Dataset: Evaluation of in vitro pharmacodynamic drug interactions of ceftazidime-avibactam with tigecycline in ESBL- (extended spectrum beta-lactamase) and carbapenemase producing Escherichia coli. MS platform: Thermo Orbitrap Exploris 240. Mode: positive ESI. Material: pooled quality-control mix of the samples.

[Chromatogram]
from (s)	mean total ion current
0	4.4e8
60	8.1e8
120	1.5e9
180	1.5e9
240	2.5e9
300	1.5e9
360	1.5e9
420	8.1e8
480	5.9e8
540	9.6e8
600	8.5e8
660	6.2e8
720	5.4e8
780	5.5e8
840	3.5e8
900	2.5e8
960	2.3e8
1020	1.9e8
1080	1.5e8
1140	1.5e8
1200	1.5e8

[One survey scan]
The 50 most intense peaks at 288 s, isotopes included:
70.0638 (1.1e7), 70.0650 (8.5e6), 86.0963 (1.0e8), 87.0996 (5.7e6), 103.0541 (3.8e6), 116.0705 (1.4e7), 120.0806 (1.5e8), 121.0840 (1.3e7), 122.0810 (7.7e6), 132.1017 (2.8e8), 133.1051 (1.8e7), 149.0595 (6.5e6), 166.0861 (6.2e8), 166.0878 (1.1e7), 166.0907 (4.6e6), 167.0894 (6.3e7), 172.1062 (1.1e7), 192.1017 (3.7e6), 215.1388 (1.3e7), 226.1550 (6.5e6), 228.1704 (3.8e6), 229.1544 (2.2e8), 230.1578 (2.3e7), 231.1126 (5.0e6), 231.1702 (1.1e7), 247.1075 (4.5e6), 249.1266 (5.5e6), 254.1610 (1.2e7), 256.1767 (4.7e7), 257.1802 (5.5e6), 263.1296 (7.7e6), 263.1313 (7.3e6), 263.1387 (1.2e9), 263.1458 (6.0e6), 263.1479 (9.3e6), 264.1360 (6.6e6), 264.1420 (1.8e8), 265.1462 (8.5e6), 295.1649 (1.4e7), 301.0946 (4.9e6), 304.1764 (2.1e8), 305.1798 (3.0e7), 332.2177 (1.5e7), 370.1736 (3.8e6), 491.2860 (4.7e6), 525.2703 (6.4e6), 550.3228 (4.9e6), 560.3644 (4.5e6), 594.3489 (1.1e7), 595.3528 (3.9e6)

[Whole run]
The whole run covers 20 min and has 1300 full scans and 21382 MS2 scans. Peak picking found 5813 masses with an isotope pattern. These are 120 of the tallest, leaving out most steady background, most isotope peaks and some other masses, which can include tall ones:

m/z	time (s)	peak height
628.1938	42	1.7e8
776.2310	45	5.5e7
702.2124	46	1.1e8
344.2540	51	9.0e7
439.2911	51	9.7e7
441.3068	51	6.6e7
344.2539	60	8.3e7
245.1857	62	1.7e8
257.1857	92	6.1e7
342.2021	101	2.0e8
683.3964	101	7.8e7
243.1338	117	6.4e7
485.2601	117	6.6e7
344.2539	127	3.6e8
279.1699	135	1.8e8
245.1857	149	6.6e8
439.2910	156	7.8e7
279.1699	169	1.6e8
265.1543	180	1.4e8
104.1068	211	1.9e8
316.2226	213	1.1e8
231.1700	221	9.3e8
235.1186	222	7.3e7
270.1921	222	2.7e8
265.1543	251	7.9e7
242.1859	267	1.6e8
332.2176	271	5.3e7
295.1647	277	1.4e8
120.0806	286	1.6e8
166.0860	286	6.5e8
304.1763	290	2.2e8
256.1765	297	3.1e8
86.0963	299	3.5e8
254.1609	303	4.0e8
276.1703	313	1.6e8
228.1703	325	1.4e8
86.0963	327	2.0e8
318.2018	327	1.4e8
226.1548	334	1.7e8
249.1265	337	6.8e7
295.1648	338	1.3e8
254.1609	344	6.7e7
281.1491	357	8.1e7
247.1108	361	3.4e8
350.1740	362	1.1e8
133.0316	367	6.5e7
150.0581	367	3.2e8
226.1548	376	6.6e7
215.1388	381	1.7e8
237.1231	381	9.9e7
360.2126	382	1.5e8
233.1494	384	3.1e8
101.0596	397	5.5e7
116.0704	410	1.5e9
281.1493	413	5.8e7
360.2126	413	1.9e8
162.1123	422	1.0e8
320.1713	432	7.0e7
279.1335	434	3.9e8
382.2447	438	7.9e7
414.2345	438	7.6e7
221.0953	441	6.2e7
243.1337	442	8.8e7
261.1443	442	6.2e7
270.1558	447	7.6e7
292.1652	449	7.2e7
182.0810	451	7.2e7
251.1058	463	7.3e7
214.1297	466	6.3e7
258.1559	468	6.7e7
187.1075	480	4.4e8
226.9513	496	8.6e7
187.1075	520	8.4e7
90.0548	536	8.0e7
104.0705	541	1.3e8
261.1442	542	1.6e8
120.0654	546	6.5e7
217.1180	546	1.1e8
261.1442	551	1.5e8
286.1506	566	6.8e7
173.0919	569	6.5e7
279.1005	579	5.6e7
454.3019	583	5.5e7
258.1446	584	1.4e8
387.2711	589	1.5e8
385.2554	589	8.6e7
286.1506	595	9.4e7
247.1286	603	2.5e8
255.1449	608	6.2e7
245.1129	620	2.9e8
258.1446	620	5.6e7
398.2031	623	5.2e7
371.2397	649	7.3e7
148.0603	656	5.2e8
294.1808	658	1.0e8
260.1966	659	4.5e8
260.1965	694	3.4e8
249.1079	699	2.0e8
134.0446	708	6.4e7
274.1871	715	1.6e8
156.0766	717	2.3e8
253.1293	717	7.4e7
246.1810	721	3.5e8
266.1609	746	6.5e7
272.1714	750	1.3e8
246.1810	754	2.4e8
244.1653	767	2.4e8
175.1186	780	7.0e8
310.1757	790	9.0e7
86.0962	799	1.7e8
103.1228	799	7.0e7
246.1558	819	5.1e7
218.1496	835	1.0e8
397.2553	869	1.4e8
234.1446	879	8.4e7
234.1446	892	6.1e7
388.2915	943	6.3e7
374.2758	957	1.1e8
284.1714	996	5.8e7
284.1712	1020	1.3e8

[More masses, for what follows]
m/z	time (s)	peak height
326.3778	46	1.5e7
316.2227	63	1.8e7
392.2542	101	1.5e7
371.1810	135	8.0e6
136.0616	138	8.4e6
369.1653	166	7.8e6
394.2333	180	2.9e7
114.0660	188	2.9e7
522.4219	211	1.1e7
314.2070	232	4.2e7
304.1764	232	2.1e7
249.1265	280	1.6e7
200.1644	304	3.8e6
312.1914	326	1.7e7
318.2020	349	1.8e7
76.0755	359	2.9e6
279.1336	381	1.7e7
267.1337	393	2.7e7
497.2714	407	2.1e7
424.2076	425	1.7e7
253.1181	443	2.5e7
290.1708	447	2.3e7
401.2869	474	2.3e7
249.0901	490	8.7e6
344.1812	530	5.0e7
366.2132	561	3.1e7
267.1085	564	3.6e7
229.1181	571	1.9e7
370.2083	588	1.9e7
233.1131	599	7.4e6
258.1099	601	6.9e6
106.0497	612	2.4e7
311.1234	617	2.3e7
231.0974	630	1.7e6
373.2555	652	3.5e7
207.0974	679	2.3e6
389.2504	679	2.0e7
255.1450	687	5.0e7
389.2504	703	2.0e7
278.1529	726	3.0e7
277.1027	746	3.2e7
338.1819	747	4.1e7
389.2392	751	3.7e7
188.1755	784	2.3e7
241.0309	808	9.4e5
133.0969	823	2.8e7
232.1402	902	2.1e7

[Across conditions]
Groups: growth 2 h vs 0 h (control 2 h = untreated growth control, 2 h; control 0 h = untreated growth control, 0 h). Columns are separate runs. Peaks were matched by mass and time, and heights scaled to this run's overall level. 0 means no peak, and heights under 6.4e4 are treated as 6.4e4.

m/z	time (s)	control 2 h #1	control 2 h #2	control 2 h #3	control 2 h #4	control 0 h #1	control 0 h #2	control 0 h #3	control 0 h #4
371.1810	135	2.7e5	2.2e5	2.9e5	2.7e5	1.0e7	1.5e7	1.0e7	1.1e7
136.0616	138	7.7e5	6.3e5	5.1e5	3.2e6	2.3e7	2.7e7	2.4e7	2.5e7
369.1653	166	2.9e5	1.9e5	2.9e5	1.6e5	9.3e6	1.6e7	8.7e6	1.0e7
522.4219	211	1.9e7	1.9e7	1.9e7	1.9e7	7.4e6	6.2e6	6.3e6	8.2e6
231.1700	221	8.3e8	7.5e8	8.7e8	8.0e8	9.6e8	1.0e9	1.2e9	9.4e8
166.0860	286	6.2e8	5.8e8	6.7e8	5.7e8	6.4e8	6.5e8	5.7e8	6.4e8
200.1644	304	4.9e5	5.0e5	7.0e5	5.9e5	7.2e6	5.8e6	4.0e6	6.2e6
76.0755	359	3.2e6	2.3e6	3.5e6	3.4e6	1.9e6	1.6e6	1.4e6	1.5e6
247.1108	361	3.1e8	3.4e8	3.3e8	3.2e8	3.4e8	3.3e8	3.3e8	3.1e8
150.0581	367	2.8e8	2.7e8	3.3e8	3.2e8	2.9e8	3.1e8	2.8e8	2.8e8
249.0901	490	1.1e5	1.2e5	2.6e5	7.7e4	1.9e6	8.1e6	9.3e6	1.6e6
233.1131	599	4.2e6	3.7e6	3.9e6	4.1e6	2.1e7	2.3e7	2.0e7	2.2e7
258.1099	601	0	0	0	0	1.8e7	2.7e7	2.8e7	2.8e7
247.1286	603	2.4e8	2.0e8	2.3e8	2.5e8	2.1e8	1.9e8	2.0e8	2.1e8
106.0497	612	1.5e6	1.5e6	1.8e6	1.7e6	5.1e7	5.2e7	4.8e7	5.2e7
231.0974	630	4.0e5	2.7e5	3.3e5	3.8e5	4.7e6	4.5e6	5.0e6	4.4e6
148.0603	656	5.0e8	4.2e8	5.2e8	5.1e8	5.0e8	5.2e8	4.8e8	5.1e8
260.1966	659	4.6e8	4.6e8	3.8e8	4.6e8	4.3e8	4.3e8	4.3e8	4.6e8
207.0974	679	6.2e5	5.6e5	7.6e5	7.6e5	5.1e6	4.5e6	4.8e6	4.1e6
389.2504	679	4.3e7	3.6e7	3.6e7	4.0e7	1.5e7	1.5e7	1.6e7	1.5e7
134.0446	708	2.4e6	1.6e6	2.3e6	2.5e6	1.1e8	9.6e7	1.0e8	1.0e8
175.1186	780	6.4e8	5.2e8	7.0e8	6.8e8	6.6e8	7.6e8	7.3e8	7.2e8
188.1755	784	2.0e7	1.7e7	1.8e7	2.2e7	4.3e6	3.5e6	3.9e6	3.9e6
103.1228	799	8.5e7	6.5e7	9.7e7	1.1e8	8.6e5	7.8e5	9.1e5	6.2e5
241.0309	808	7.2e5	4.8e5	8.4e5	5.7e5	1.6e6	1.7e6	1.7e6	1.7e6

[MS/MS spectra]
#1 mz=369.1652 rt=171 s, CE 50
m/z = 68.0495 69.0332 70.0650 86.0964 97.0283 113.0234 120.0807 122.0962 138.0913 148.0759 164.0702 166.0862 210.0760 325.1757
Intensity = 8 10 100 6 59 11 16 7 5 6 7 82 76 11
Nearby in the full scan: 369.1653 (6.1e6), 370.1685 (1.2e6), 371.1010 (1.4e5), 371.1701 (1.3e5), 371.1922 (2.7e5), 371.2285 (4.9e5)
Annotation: C17H25N2O7+; most likely C17H24N2O7 as [M+H]+. No structure assigned. Likely class: Carboxylic acids and derivatives.
Peak assignments: 325.1757 C16H25N2O5+ (CO2 lost); 210.0760 C10H12NO4+ (C7H13NO3 lost); 166.0862 C9H12NO2+; 164.0702 C9H10NO2+; 148.0759 C9H10NO+; 138.0913 C8H12NO+; 122.0962 C8H12N+; 120.0807 C8H10N+; 113.0234 C5H5O3+; 97.0283 C5H5O2+; 86.0964 C5H12N+; 70.0650 C4H8N+; 69.0332 C4H5O+; 68.0495 C4H6N+

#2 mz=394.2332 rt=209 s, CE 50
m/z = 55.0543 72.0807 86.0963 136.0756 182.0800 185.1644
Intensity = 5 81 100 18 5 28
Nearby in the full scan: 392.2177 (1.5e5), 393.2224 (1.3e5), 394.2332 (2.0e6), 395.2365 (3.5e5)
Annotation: [M+H]+ of C20H31N3O5; a weak lead is Leu-Val-Tyr, CC(C)CC(N)C(=O)NC(C(=O)NC(Cc1ccc(O)cc1)C(=O)O)C(C)C or something close to it.
Peak assignments: 185.1644 C10H21N2O+; 136.0756 C8H10NO+; 86.0963 C5H12N+; 72.0807 C4H10N+; 55.0543 C4H7+
Ranked candidates for C20H31N3O5 [M+H]+: Leu-Val-Tyr, CC(C)CC(N)C(=O)NC(C(=O)NC(Cc1ccc(O)cc1)C(=O)O)C(C)C: 41%; Ile-Val-Tyr, CCC(C)C(N)C(=O)NC(C(=O)NC(Cc1ccc(O)cc1)C(=O)O)C(C)C: 12%; something else: 47%

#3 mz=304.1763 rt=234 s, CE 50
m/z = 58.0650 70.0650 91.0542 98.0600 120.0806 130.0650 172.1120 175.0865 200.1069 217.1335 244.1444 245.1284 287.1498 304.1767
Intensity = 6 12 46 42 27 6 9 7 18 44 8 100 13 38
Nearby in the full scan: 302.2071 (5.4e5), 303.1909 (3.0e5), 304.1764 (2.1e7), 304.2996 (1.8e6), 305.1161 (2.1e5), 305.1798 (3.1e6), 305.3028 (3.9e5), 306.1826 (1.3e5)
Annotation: [M+H]+ of C15H21N5O2; probably N=C(N)NCCCC1NC(=O)C(Cc2ccccc2)NC1=O or a near isomer. Likely class: Carboxylic acids and derivatives.
Peak assignments: 304.1767 C15H22N5O2+ precursor; 287.1498 C15H19N4O2+ (NH3 lost); 245.1284 C14H17N2O2+ (CH5N3 lost); 244.1444 C14H18N3O+ (CH4N2O lost); 217.1335 C13H17N2O+ (C2H5N3O lost); 200.1069 C13H14NO+ (C2H8N4O lost); 175.0865 C10H11N2O+ (C5H11N3O lost); 172.1120 C12H14N+ (C3H8N4O2 lost); 130.0650 C9H8N+ (C6H14N4O2 lost); 120.0806 C8H10N+ (C7H12N4O2 lost); 98.0600 C5H8NO+; 91.0542 C7H7+; 70.0650 C4H8N+; 58.0650 C3H8N+

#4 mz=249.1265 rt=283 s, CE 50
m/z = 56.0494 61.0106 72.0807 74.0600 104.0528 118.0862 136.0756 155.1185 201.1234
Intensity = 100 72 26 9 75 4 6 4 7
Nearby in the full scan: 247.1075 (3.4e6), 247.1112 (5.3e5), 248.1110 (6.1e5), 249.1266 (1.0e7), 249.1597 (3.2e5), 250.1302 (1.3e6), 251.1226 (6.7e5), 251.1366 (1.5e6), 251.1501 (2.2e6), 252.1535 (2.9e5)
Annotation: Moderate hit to met-val, CSCCC(N)C(=O)NC(C(=O)O)C(C)C; C10H20N2O3S as [M+H]+. The formula is firmer than the structure.
Peak assignments: 201.1234 C9H17N2O3+ (CH4S lost); 155.1185 C8H15N2O+ (C2H6O2S lost); 136.0756 C8H10NO+; 118.0862 C5H12NO2+ (C5H9NOS lost); 104.0528 C4H10NS+ (C6H11NO3 lost); 74.0600 C3H8NO+ (C7H13NO2S lost); 72.0807 C4H10N+ (C6H11NO3S lost); 61.0106 C2H5S+ (C8H16N2O3 lost); 56.0494 C3H6N+ (C7H15NO3S lost)

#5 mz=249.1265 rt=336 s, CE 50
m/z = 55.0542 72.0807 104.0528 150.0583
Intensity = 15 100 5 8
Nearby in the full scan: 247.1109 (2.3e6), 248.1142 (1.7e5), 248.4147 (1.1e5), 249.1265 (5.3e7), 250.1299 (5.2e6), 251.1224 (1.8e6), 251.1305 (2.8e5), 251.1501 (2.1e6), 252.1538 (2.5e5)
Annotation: [M+H]+ of C10H20N2O3S; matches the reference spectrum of CC(C)C(N)C(=O)NC(CCSC)C(=O)O.
Peak assignments: 150.0583 C5H12NO2S+ (C5H9NO lost); 104.0528 C4H10NS+ (C6H11NO3 lost); 72.0807 C4H10N+ valine immonium; 55.0542 C4H7+ (C6H14N2O3S lost)

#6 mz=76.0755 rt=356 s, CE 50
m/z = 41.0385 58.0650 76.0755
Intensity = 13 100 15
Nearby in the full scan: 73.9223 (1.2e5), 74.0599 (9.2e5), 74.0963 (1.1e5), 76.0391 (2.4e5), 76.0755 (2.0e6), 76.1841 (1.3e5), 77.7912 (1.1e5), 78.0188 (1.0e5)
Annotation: Likely 1-Amino-2-propanol, CC(O)CN (C3H9NO, [M+H]+).
Peak assignments: 76.0755 C3H10NO+ precursor; 58.0650 C3H8N+ (H2O lost); 41.0385 C3H5+ (H2O + NH3 lost)
Ranked candidates for C3H9NO [M+H]+: 1-Amino-2-propanol, CC(O)CN: 71%; Alaninol, CC(N)CO: 3%; something else: 26%

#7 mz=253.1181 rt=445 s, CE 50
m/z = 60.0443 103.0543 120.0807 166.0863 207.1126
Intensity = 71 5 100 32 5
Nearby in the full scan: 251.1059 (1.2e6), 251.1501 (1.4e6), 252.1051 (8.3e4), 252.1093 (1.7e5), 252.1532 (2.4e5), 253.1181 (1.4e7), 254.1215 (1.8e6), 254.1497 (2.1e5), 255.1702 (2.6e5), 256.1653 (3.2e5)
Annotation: Tentative: Ser-phe (C12H16N2O4, [M+H]+), NC(CO)C(=O)NC(Cc1ccccc1)C(=O)O, or a close isomer.
Peak assignments: 207.1126 C11H15N2O2+ (CH2O2 lost); 166.0863 C9H12NO2+ (C3H5NO2 lost); 120.0807 C8H10N+ (C4H7NO4 lost); 60.0443 C2H6NO+ (C10H11NO3 lost)

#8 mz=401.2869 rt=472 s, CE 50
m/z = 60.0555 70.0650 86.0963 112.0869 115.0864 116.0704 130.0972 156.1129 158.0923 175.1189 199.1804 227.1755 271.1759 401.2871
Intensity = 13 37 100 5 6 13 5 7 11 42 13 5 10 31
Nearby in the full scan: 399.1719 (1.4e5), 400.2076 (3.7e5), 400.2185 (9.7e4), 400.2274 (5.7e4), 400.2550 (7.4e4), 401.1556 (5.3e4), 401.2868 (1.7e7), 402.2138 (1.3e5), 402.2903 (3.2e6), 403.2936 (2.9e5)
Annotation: isoleucylleucylarginine, CCC(C)C(N)C(=O)NC(CC(C)C)C(=O)NC(CCCN=C(N)N)C(=O)O or a close isomer (C18H36N6O4, [M+H]+). Likely class: Polypeptides.
Peak assignments: 401.2871 C18H37N6O4+ precursor; 271.1759 C12H23N4O3+ (C6H14N2O lost); 227.1755 C12H23N2O2+ (C6H14N4O2 lost); 199.1804 C11H23N2O+; 175.1189 C6H15N4O2+; 158.0923 C6H12N3O2+; 156.1129 C7H14N3O+; 130.0972 C5H12N3O+; 116.0704 C5H10NO2+; 115.0864 C5H11N2O+; 112.0869 C5H10N3+; 86.0963 C5H12N+; 70.0650 C4H8N+

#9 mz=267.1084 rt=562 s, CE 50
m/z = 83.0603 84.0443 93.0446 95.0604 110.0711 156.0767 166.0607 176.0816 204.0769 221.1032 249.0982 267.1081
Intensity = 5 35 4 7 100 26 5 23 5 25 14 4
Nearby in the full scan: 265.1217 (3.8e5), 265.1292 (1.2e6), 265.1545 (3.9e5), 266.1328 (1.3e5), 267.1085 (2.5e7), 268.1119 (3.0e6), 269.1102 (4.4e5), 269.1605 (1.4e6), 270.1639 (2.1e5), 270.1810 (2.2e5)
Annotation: [M+H]+ of C11H14N4O4; a weak lead is O=C1CCC(C(=O)NC(Cc2cnc[nH]2)C(=O)O)N1 or something close to it.
Peak assignments: 267.1081 C11H15N4O4+ precursor; 249.0982 C11H13N4O3+ (H2O lost); 221.1032 C10H13N4O2+ (CH2O2 lost); 204.0769 C10H10N3O2+ (CH5NO2 lost); 176.0816 C9H10N3O+ (C2H5NO3 lost); 166.0607 C7H8N3O2+ (C4H7NO2 lost); 156.0767 C6H10N3O2+ (C5H5NO2 lost); 110.0711 C5H8N3+ (C6H7NO4 lost); 95.0604 C5H7N2+ (C6H8N2O4 lost); 93.0446 C5H5N2+ (C6H10N2O4 lost); 84.0443 C4H6NO+ (C7H9N3O3 lost); 83.0603 C4H7N2+ (C7H8N2O4 lost)
Ranked candidates for C11H14N4O4 [M+H]+: O=C1CCC(C(=O)NC(Cc2cnc[nH]2)C(=O)O)N1: 37%; something else: 63%

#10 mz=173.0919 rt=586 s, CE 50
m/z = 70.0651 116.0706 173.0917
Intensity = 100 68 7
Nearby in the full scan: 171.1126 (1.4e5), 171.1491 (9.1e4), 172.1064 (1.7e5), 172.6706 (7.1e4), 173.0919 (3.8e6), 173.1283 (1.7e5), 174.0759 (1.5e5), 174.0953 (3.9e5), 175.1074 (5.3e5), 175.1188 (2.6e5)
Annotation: Glycyl-L-proline, NCC(=O)N1CCCC1C(=O)O or a close isomer (C7H12N2O3, [M+H]+).
Peak assignments: 173.0917 C7H13N2O3+ precursor; 116.0706 C5H10NO2+ (C2H3NO lost); 70.0651 C4H8N+ (C3H5NO3 lost)

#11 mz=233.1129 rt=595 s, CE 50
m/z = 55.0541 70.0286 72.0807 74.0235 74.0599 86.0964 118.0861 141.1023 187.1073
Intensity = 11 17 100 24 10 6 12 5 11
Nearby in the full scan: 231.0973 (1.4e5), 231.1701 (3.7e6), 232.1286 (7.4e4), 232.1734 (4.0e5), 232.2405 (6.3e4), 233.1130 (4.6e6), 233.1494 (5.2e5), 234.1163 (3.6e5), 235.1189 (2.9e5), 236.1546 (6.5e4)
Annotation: Level 3: C9H16N2O5 | [M+H]+ | Aspartyl-Valine or isomer | CC(C)C(NC(=O)C(N)CC(=O)O)C(=O)O.
Peak assignments: 187.1073 C8H15N2O3+ (CH2O2 lost); 141.1023 C7H13N2O+ (C2H4O4 lost); 118.0861 C5H12NO2+ (C4H5NO3 lost); 74.0235 C2H4NO2+ (C7H13NO3 lost); 72.0807 C4H10N+ (C5H7NO5 lost); 70.0286 C3H4NO+ (C6H13NO4 lost)

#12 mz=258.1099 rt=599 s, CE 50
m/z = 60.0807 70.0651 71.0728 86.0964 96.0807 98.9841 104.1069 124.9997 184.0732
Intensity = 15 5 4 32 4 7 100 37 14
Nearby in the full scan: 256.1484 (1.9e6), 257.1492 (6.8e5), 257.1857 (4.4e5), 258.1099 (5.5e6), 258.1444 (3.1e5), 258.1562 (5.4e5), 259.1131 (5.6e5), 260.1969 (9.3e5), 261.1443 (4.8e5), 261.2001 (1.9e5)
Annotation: Putatively Glycero-3-phosphocholine (C8H20NO6P, [M+H]+): C[N+](C)(C)CCOP(=O)([O-])OCC(O)CO.
Peak assignments: 184.0732 C5H15NO4P+ (C3H6O2 lost); 124.9997 C2H6O4P+ (C6H15NO2 lost); 104.1069 C5H14NO+ (C3H7O5P lost); 98.9841 H4O4P+ (C8H17NO2 lost); 86.0964 C5H12N+ (C3H9O6P lost); 60.0807 C3H10N+ (C5H11O6P lost)

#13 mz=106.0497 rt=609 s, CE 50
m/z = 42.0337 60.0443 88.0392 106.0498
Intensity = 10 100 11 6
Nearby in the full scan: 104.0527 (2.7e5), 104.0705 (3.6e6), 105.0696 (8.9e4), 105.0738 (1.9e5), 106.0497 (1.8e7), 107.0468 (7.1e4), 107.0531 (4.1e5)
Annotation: Likely SERINE, NC(CO)C(=O)O (C3H7NO3, [M+H]+). Likely class: Carboxylic acids and derivatives.
Peak assignments: 106.0498 C3H8NO3+ precursor; 88.0392 C3H6NO2+ (H2O lost); 60.0443 C2H6NO+ (CH2O2 lost); 42.0337 C2H4N+ (CH2O2 + H2O lost)
Ranked candidates for C3H7NO3 [M+H]+: SERINE, NC(CO)C(=O)O: 72%; something else: 28%

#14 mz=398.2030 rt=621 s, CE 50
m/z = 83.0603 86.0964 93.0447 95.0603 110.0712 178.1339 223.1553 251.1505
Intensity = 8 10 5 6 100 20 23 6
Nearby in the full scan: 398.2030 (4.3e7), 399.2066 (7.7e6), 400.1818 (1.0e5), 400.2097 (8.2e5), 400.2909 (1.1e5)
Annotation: [M+H]+ of C17H27N5O6; a weak lead is CCC(C)C(NC(=O)C(N)Cc1cnc[nH]1)C(=O)NC(CCC(=O)O)C(=O)O or something close to it.
Peak assignments: 251.1505 C12H19N4O2+ (C5H9NO4 lost); 223.1553 C11H19N4O+ (C6H9NO5 lost); 178.1339 C10H16N3+; 110.0712 C5H8N3+; 95.0603 C5H7N2+; 93.0447 C5H5N2+; 86.0964 C5H12N+; 83.0603 C4H7N2+
Ranked candidates for C17H27N5O6 [M+H]+: CCC(C)C(NC(=O)C(N)Cc1cnc[nH]1)C(=O)NC(CCC(=O)O)C(=O)O: 40%; CC(C)CC(NC(=O)C(N)Cc1cnc[nH]1)C(=O)NC(CCC(=O)O)C(=O)O: 8%; something else: 52%

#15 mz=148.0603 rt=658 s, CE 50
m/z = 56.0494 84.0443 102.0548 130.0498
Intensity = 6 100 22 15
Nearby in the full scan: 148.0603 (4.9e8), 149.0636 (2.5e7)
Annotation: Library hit: glutamic acid; C5H9NO4; [M+H]+; NC(CCC(=O)O)C(=O)O.
Peak assignments: 130.0498 C5H8NO3+ (H2O lost); 102.0548 C4H8NO2+ (CH2O2 lost); 84.0443 C4H6NO+ (CH2O2 + H2O lost); 56.0494 C3H6N+ (C2H4O4 lost)

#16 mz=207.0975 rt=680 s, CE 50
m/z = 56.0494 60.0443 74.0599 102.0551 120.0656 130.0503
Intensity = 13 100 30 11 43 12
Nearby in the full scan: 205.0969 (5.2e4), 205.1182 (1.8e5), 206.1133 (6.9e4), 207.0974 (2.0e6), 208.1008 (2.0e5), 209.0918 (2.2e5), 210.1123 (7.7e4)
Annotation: [M+H]+ of C7H14N2O5; probably Serinylthreonine, CC(O)C(NC(=O)C(N)CO)C(=O)O or a near isomer. Likely class: Carboxylic acids and derivatives.
Peak assignments: 130.0503 C5H8NO3+ (C2H7NO2 lost); 120.0656 C4H10NO3+ (C3H5NO2 lost); 102.0551 C4H8NO2+ (C3H7NO3 lost); 74.0599 C3H8NO+ (C4H7NO4 lost); 60.0443 C2H6NO+ (C5H9NO4 lost); 56.0494 C3H6N+ (C4H9NO5 lost)

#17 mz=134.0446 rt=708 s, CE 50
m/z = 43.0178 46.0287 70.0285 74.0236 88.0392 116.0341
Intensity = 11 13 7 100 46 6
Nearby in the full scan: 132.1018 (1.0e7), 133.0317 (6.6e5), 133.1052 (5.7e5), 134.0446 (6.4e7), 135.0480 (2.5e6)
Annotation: [M+H]+, C4H7NO4, C(N)(CC(=O)O)C(=O)O, Aspartic acid [level 2].
Peak assignments: 116.0341 C4H6NO3+ (H2O lost); 88.0392 C3H6NO2+ (CH2O2 lost); 74.0236 C2H4NO2+ (C2H4O2 lost); 70.0285 C3H4NO+ (CH2O2 + H2O lost); 46.0287 CH4NO+ (C3H4O3 lost); 43.0178 C2H3O+ (C2H5NO3 lost)

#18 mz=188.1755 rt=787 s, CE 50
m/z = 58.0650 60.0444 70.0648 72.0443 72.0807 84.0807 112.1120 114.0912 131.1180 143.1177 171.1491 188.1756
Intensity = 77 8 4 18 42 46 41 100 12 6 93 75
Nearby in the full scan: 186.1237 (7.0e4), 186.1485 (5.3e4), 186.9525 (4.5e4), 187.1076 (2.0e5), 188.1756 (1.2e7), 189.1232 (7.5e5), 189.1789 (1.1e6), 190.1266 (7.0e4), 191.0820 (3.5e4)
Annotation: [M+H]+, C9H21N3O, CC(O)=NCCCCNCCCN, N8-Acetylspermidine [level 2].
Peak assignments: 188.1756 C9H22N3O+ precursor; 171.1491 C9H19N2O+ (NH3 lost); 143.1177 C7H15N2O+ (C2H7N lost); 131.1180 C6H15N2O+ (C3H7N lost); 114.0912 C6H12NO+ (C3H10N2 lost); 112.1120 C7H14N+ (C2H8N2O lost); 84.0807 C5H10N+ (C4H12N2O lost); 72.0807 C4H10N+ (C5H12N2O lost); 72.0443 C3H6NO+ (C6H16N2 lost); 70.0648 C4H8N+ (C5H14N2O lost); 60.0444 C2H6NO+ (C7H16N2 lost); 58.0650 C3H8N+ (C6H14N2O lost)

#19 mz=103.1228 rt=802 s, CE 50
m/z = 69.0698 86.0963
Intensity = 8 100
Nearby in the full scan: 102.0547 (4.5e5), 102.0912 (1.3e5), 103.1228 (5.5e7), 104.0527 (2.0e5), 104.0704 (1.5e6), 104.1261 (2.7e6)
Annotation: C5H14N2, seen as [M+H]+; assigned to Cadaverine, NCCCCCN.
Peak assignments: 86.0963 C5H12N+ (NH3 lost)
Ranked candidates for C5H14N2 [M+H]+: Cadaverine, NCCCCCN: 91%; something else: 9%

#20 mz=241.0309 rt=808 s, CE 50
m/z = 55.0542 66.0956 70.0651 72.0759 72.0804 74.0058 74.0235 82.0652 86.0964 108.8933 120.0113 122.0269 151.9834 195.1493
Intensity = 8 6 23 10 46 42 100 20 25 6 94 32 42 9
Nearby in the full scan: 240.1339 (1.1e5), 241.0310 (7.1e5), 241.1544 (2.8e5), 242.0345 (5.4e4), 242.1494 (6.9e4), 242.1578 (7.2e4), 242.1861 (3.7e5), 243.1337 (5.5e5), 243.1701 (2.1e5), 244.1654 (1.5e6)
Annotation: C6H12N2O4S2, seen as [M+H]+; assigned to Cystine, NC(CSSCC(N)C(=O)O)C(=O)O. Likely class: Carboxylic acids and derivatives.
Peak assignments: 151.9834 C3H6NO2S2+ (C3H7NO2 lost); 122.0269 C3H8NO2S+ (C3H5NO2S lost); 120.0113 C3H6NO2S+ (C3H7NO2S lost); 86.0964 C5H12N+ (CHNO4S2 lost); 82.0652 C5H8N+ (CH5NO4S2 lost); 74.0235 C2H4NO2+ (C4H9NO2S2 lost); 74.0058 C2H4NS+ (C4H9NO4S lost); 72.0804 C4H10N+ (C2H3NO4S2 lost); 70.0651 C4H8N+ (C2H5NO4S2 lost); 55.0542 C4H7+ (C2H6N2O4S2 lost)
Ranked candidates for C6H12N2O4S2 [M+H]+: Cystine, NC(CSSCC(N)C(=O)O)C(=O)O: 93%; something else: 7%

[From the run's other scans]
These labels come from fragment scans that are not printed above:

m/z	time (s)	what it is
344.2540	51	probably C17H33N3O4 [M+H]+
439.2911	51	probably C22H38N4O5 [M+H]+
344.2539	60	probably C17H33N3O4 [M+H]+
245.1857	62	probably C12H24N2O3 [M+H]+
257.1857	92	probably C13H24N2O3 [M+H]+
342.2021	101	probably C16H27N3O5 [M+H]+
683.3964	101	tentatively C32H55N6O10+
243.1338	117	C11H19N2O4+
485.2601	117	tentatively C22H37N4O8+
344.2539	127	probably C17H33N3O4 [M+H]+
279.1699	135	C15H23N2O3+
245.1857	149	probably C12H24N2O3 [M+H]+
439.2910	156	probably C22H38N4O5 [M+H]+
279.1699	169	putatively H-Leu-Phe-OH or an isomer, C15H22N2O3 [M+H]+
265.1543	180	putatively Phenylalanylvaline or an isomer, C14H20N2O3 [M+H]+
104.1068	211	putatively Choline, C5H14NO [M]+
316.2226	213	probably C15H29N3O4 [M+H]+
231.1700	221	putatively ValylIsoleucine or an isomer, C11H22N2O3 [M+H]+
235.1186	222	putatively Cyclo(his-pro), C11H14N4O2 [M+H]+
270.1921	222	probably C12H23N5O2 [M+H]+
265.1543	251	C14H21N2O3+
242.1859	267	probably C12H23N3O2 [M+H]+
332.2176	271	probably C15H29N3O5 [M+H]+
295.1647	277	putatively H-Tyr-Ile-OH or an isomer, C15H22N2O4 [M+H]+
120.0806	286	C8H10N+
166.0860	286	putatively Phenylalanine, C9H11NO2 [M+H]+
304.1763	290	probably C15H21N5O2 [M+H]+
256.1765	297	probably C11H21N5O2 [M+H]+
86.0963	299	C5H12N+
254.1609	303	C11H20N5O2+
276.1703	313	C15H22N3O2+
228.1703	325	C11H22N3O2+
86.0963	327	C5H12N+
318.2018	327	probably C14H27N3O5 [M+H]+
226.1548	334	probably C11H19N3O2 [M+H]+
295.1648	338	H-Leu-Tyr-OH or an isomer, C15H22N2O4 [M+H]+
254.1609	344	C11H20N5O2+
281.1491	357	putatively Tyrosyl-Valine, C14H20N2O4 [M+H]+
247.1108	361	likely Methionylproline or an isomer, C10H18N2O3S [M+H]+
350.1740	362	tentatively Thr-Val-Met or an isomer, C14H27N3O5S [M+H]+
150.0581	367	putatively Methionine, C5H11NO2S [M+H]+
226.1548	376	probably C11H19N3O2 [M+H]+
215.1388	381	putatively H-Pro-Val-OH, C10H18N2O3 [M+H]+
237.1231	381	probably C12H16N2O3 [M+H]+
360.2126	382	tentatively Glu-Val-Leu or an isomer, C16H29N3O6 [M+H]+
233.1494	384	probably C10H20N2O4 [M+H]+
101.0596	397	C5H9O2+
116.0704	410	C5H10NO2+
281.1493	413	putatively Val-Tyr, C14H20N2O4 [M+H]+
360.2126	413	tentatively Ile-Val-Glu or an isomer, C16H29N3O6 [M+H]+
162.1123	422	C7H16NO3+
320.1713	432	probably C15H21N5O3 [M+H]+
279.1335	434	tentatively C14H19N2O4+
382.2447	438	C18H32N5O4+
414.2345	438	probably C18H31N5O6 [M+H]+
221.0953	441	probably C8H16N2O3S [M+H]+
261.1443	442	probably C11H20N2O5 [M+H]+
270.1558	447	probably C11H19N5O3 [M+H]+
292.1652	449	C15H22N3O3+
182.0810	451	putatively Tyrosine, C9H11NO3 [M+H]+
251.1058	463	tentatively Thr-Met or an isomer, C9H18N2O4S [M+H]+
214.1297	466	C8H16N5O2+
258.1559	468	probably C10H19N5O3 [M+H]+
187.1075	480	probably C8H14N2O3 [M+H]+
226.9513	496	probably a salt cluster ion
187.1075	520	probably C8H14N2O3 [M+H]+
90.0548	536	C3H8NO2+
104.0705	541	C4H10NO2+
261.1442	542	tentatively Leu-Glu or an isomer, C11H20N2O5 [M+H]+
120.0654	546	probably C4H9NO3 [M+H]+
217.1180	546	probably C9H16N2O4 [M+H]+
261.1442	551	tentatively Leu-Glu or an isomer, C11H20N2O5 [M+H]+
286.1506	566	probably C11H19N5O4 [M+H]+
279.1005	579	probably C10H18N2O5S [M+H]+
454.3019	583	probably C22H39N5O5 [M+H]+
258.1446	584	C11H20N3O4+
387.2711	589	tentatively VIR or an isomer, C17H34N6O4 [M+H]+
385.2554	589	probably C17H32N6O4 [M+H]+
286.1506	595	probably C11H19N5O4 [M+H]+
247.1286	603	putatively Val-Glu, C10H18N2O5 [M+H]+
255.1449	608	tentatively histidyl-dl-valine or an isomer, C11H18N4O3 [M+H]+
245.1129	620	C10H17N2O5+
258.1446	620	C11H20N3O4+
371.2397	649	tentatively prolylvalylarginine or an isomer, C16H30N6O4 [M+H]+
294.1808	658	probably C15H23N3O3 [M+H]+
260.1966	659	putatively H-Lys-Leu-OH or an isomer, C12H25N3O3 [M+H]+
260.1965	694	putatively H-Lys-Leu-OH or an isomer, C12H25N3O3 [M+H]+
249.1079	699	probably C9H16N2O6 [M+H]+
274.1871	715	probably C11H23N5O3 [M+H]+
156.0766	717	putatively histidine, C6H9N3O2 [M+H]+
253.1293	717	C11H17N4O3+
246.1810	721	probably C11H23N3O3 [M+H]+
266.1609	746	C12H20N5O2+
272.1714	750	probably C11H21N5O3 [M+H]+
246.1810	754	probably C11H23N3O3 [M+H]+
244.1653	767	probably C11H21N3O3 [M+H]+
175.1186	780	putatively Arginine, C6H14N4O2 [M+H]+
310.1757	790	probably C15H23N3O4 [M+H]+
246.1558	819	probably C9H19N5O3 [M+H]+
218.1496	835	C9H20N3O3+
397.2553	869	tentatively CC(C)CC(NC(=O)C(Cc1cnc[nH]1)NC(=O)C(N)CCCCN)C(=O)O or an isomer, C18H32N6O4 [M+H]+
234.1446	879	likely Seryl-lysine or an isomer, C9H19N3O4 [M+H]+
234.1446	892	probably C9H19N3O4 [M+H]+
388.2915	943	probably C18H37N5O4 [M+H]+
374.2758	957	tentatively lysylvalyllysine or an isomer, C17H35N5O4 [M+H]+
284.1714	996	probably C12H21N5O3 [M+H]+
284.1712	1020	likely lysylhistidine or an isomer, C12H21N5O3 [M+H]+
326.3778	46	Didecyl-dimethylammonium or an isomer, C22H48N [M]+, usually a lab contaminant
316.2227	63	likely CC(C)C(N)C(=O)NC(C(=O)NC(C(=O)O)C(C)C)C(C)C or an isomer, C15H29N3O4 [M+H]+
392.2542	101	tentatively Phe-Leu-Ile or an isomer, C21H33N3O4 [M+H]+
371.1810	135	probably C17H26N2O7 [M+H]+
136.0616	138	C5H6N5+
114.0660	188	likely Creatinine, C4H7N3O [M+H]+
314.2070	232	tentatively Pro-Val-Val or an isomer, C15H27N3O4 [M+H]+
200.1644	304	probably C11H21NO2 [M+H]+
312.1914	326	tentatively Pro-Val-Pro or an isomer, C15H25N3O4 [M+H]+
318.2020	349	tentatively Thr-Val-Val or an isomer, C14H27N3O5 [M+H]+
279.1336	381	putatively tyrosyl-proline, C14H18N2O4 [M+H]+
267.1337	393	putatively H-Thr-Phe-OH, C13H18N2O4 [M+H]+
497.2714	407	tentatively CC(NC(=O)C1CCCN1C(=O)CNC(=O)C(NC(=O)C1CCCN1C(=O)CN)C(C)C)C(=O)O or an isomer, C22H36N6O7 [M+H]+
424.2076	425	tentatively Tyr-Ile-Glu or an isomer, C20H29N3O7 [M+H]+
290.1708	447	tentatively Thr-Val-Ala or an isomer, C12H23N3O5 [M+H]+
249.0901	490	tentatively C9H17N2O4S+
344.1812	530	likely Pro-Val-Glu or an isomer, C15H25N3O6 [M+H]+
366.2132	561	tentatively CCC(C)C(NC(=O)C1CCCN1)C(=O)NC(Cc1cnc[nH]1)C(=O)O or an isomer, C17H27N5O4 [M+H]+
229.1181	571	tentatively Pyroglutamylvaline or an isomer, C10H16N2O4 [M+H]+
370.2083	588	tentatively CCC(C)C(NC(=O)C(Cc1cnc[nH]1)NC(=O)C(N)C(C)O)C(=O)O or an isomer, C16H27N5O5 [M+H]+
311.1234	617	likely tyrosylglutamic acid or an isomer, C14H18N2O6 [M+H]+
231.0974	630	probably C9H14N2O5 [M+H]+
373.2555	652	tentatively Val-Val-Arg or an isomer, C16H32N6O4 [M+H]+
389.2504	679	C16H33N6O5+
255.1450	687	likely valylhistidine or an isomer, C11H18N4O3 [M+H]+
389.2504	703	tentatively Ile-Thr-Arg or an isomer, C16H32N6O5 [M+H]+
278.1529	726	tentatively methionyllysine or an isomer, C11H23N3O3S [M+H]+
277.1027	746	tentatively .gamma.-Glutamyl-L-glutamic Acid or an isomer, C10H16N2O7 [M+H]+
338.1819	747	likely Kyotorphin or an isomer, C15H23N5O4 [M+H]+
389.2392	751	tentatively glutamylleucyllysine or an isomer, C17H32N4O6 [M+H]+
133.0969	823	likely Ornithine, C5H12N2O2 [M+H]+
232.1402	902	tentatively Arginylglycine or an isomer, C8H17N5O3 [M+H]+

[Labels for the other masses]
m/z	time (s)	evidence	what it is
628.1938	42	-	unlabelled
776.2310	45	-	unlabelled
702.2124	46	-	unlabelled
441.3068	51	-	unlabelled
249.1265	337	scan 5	putatively CSCCC(NC(=O)C(N)C(C)C)C(=O)O, C10H20N2O3S [M+H]+
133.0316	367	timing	probably [M+H-NH3]+ of the molecule that gives 150.0581 (putatively Methionine)
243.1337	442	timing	probably [M+H-H2O]+ of the molecule that gives 261.1443 (C11H20N2O5)
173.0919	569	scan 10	Glycyl-L-proline or an isomer, C7H12N2O3 [M+H]+
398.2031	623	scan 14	tentatively CCC(C)C(NC(=O)C(N)Cc1cnc[nH]1)C(=O)NC(CCC(=O)O)C(=O)O or an isomer, C17H27N5O6 [M+H]+
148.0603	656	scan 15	putatively glutamic acid, C5H9NO4 [M+H]+
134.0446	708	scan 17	putatively Aspartic acid, C4H7NO4 [M+H]+
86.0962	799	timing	probably [M+H-NH3]+ of the molecule that gives 103.1228 (Cadaverine)
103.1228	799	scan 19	Cadaverine, C5H14N2 [M+H]+
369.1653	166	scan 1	probably C17H24N2O7 [M+H]+
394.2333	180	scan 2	tentatively Leu-Val-Tyr or an isomer, C20H31N3O5 [M+H]+
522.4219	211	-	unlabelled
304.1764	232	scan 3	likely N=C(N)NCCCC1NC(=O)C(Cc2ccccc2)NC1=O or an isomer, C15H21N5O2 [M+H]+
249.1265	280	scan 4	tentatively met-val or an isomer, C10H20N2O3S [M+H]+
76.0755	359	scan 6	likely 1-Amino-2-propanol, C3H9NO [M+H]+
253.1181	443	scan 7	tentatively Ser-phe or an isomer, C12H16N2O4 [M+H]+
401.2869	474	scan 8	isoleucylleucylarginine or an isomer, C18H36N6O4 [M+H]+
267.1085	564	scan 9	tentatively O=C1CCC(C(=O)NC(Cc2cnc[nH]2)C(=O)O)N1 or an isomer, C11H14N4O4 [M+H]+
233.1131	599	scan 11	tentatively Aspartyl-Valine or an isomer, C9H16N2O5 [M+H]+
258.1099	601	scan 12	putatively Glycero-3-phosphocholine, C8H20NO6P [M+H]+
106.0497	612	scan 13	likely SERINE, C3H7NO3 [M+H]+
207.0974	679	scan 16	likely Serinylthreonine or an isomer, C7H14N2O5 [M+H]+
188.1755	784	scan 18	putatively N8-Acetylspermidine, C9H21N3O [M+H]+
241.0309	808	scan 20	Cystine, C6H12N2O4S2 [M+H]+

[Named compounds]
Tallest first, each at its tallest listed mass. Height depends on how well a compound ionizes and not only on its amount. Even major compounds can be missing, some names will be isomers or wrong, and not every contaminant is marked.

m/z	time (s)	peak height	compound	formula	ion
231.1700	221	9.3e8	putatively ValylIsoleucine or an isomer	C11H22N2O3	[M+H]+
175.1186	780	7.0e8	putatively Arginine	C6H14N4O2	[M+H]+
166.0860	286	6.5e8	putatively Phenylalanine	C9H11NO2	[M+H]+
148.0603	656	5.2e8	putatively glutamic acid	C5H9NO4	[M+H]+
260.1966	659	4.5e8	putatively H-Lys-Leu-OH or an isomer	C12H25N3O3	[M+H]+
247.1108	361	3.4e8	likely Methionylproline or an isomer	C10H18N2O3S	[M+H]+
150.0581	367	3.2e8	putatively Methionine	C5H11NO2S	[M+H]+
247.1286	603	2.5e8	putatively Val-Glu	C10H18N2O5	[M+H]+
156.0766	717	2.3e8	putatively histidine	C6H9N3O2	[M+H]+
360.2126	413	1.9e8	tentatively Ile-Val-Glu or an isomer	C16H29N3O6	[M+H]+
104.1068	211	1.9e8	putatively Choline	C5H14NO	[M]+
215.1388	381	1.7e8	putatively H-Pro-Val-OH	C10H18N2O3	[M+H]+
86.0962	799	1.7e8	Cadaverine	C5H14N2	probably [M+H-NH3]+
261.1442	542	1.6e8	tentatively Leu-Glu or an isomer	C11H20N2O5	[M+H]+
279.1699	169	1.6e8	putatively H-Leu-Phe-OH or an isomer	C15H22N2O3	[M+H]+
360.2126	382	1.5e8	tentatively Glu-Val-Leu or an isomer	C16H29N3O6	[M+H]+
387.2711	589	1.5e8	tentatively VIR or an isomer	C17H34N6O4	[M+H]+
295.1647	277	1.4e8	putatively H-Tyr-Ile-OH or an isomer	C15H22N2O4	[M+H]+
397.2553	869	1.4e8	tentatively CC(C)CC(NC(=O)C(Cc1cnc[nH]1)NC(=O)C(N)CCCCN)C(=O)O or an isomer	C18H32N6O4	[M+H]+
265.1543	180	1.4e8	putatively Phenylalanylvaline or an isomer	C14H20N2O3	[M+H]+
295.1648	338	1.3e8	H-Leu-Tyr-OH or an isomer	C15H22N2O4	[M+H]+
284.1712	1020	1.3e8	likely lysylhistidine or an isomer	C12H21N5O3	[M+H]+
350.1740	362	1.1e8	tentatively Thr-Val-Met or an isomer	C14H27N3O5S	[M+H]+
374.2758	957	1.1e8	tentatively lysylvalyllysine or an isomer	C17H35N5O4	[M+H]+
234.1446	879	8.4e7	likely Seryl-lysine or an isomer	C9H19N3O4	[M+H]+
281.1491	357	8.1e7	putatively Tyrosyl-Valine	C14H20N2O4	[M+H]+
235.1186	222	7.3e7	putatively Cyclo(his-pro)	C11H14N4O2	[M+H]+
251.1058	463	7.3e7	tentatively Thr-Met or an isomer	C9H18N2O4S	[M+H]+
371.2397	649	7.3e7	tentatively prolylvalylarginine or an isomer	C16H30N6O4	[M+H]+
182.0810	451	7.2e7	putatively Tyrosine	C9H11NO3	[M+H]+
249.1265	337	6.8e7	putatively CSCCC(NC(=O)C(N)C(C)C)C(=O)O	C10H20N2O3S	[M+H]+
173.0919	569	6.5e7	Glycyl-L-proline or an isomer	C7H12N2O3	[M+H]+
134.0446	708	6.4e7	putatively Aspartic acid	C4H7NO4	[M+H]+
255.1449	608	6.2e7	tentatively histidyl-dl-valine or an isomer	C11H18N4O3	[M+H]+
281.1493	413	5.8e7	putatively Val-Tyr	C14H20N2O4	[M+H]+
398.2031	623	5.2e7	tentatively CCC(C)C(NC(=O)C(N)Cc1cnc[nH]1)C(=O)NC(CCC(=O)O)C(=O)O or an isomer	C17H27N5O6	[M+H]+
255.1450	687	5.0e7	likely valylhistidine or an isomer	C11H18N4O3	[M+H]+
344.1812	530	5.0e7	likely Pro-Val-Glu or an isomer	C15H25N3O6	[M+H]+
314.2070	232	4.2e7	tentatively Pro-Val-Val or an isomer	C15H27N3O4	[M+H]+
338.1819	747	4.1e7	likely Kyotorphin or an isomer	C15H23N5O4	[M+H]+
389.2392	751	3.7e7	tentatively glutamylleucyllysine or an isomer	C17H32N4O6	[M+H]+
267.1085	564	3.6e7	tentatively O=C1CCC(C(=O)NC(Cc2cnc[nH]2)C(=O)O)N1 or an isomer	C11H14N4O4	[M+H]+
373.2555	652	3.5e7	tentatively Val-Val-Arg or an isomer	C16H32N6O4	[M+H]+
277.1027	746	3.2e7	tentatively .gamma.-Glutamyl-L-glutamic Acid or an isomer	C10H16N2O7	[M+H]+
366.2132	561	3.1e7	tentatively CCC(C)C(NC(=O)C1CCCN1)C(=O)NC(Cc1cnc[nH]1)C(=O)O or an isomer	C17H27N5O4	[M+H]+
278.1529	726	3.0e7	tentatively methionyllysine or an isomer	C11H23N3O3S	[M+H]+
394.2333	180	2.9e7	tentatively Leu-Val-Tyr or an isomer	C20H31N3O5	[M+H]+
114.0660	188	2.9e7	likely Creatinine	C4H7N3O	[M+H]+
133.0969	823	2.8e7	likely Ornithine	C5H12N2O2	[M+H]+
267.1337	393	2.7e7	putatively H-Thr-Phe-OH	C13H18N2O4	[M+H]+
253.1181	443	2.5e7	tentatively Ser-phe or an isomer	C12H16N2O4	[M+H]+
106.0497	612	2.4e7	likely SERINE	C3H7NO3	[M+H]+
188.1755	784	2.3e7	putatively N8-Acetylspermidine	C9H21N3O	[M+H]+
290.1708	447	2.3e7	tentatively Thr-Val-Ala or an isomer	C12H23N3O5	[M+H]+
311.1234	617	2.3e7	likely tyrosylglutamic acid or an isomer	C14H18N2O6	[M+H]+
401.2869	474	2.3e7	isoleucylleucylarginine or an isomer	C18H36N6O4	[M+H]+
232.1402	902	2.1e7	tentatively Arginylglycine or an isomer	C8H17N5O3	[M+H]+
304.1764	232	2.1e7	likely N=C(N)NCCCC1NC(=O)C(Cc2ccccc2)NC1=O or an isomer	C15H21N5O2	[M+H]+
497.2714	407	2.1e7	tentatively CC(NC(=O)C1CCCN1C(=O)CNC(=O)C(NC(=O)C1CCCN1C(=O)CN)C(C)C)C(=O)O or an isomer	C22H36N6O7	[M+H]+
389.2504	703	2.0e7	tentatively Ile-Thr-Arg or an isomer	C16H32N6O5	[M+H]+
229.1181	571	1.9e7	tentatively Pyroglutamylvaline or an isomer	C10H16N2O4	[M+H]+
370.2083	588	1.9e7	tentatively CCC(C)C(NC(=O)C(Cc1cnc[nH]1)NC(=O)C(N)C(C)O)C(=O)O or an isomer	C16H27N5O5	[M+H]+
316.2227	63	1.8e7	likely CC(C)C(N)C(=O)NC(C(=O)NC(C(=O)O)C(C)C)C(C)C or an isomer	C15H29N3O4	[M+H]+
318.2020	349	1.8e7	tentatively Thr-Val-Val or an isomer	C14H27N3O5	[M+H]+
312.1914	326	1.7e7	tentatively Pro-Val-Pro or an isomer	C15H25N3O4	[M+H]+
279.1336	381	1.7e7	putatively tyrosyl-proline	C14H18N2O4	[M+H]+
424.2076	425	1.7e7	tentatively Tyr-Ile-Glu or an isomer	C20H29N3O7	[M+H]+
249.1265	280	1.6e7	tentatively met-val or an isomer	C10H20N2O3S	[M+H]+
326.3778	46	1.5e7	Didecyl-dimethylammonium or an isomer, usually a lab contaminant	C22H48N	[M]+
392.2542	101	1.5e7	tentatively Phe-Leu-Ile or an isomer	C21H33N3O4	[M+H]+

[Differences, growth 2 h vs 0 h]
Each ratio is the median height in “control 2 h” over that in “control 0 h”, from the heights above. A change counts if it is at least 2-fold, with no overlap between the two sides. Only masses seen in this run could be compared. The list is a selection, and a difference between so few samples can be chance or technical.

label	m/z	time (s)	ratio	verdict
Cadaverine, C5H14N2 [M+H]+	103.1228	799	110	more in control 2 h
putatively N8-Acetylspermidine, C9H21N3O [M+H]+	188.1755	784	4.9	more in control 2 h
unlabelled	522.4219	211	2.8	more in control 2 h
C16H33N6O5+	389.2504	679	2.5	more in control 2 h
likely 1-Amino-2-propanol, C3H9NO [M+H]+	76.0755	359	2.1	more in control 2 h
putatively Val-Glu, C10H18N2O5 [M+H]+	247.1286	603	1.1	not clearly different
putatively H-Lys-Leu-OH or an isomer, C12H25N3O3 [M+H]+	260.1966	659	1.1	not clearly different
putatively Methionine, C5H11NO2S [M+H]+	150.0581	367	1.1	not clearly different
putatively glutamic acid, C5H9NO4 [M+H]+	148.0603	656	1	not clearly different
likely Methionylproline or an isomer, C10H18N2O3S [M+H]+	247.1108	361	0.98	not clearly different
putatively Phenylalanine, C9H11NO2 [M+H]+	166.0860	286	0.94	not clearly different
putatively Arginine, C6H14N4O2 [M+H]+	175.1186	780	0.91	not clearly different
putatively ValylIsoleucine or an isomer, C11H22N2O3 [M+H]+	231.1700	221	0.83	not clearly different
Cystine, C6H12N2O4S2 [M+H]+	241.0309	808	0.38	less in control 2 h
tentatively Aspartyl-Valine or an isomer, C9H16N2O5 [M+H]+	233.1131	599	0.19	less in control 2 h
likely Serinylthreonine or an isomer, C7H14N2O5 [M+H]+	207.0974	679	0.15	less in control 2 h
probably C11H21NO2 [M+H]+	200.1644	304	0.091	less in control 2 h
probably C9H14N2O5 [M+H]+	231.0974	630	0.077	less in control 2 h
likely SERINE, C3H7NO3 [M+H]+	106.0497	612	0.031	less in control 2 h
C5H6N5+	136.0616	138	0.029	less in control 2 h
probably C17H26N2O7 [M+H]+	371.1810	135	0.026	less in control 2 h
probably C17H24N2O7 [M+H]+	369.1653	166	0.025	less in control 2 h
putatively Aspartic acid, C4H7NO4 [M+H]+	134.0446	708	0.024	less in control 2 h
tentatively C9H17N2O4S+	249.0901	490	0.023	less in control 2 h
putatively Glycero-3-phosphocholine, C8H20NO6P [M+H]+	258.1099	601	under 0.0023	less in control 2 h, where it was not detected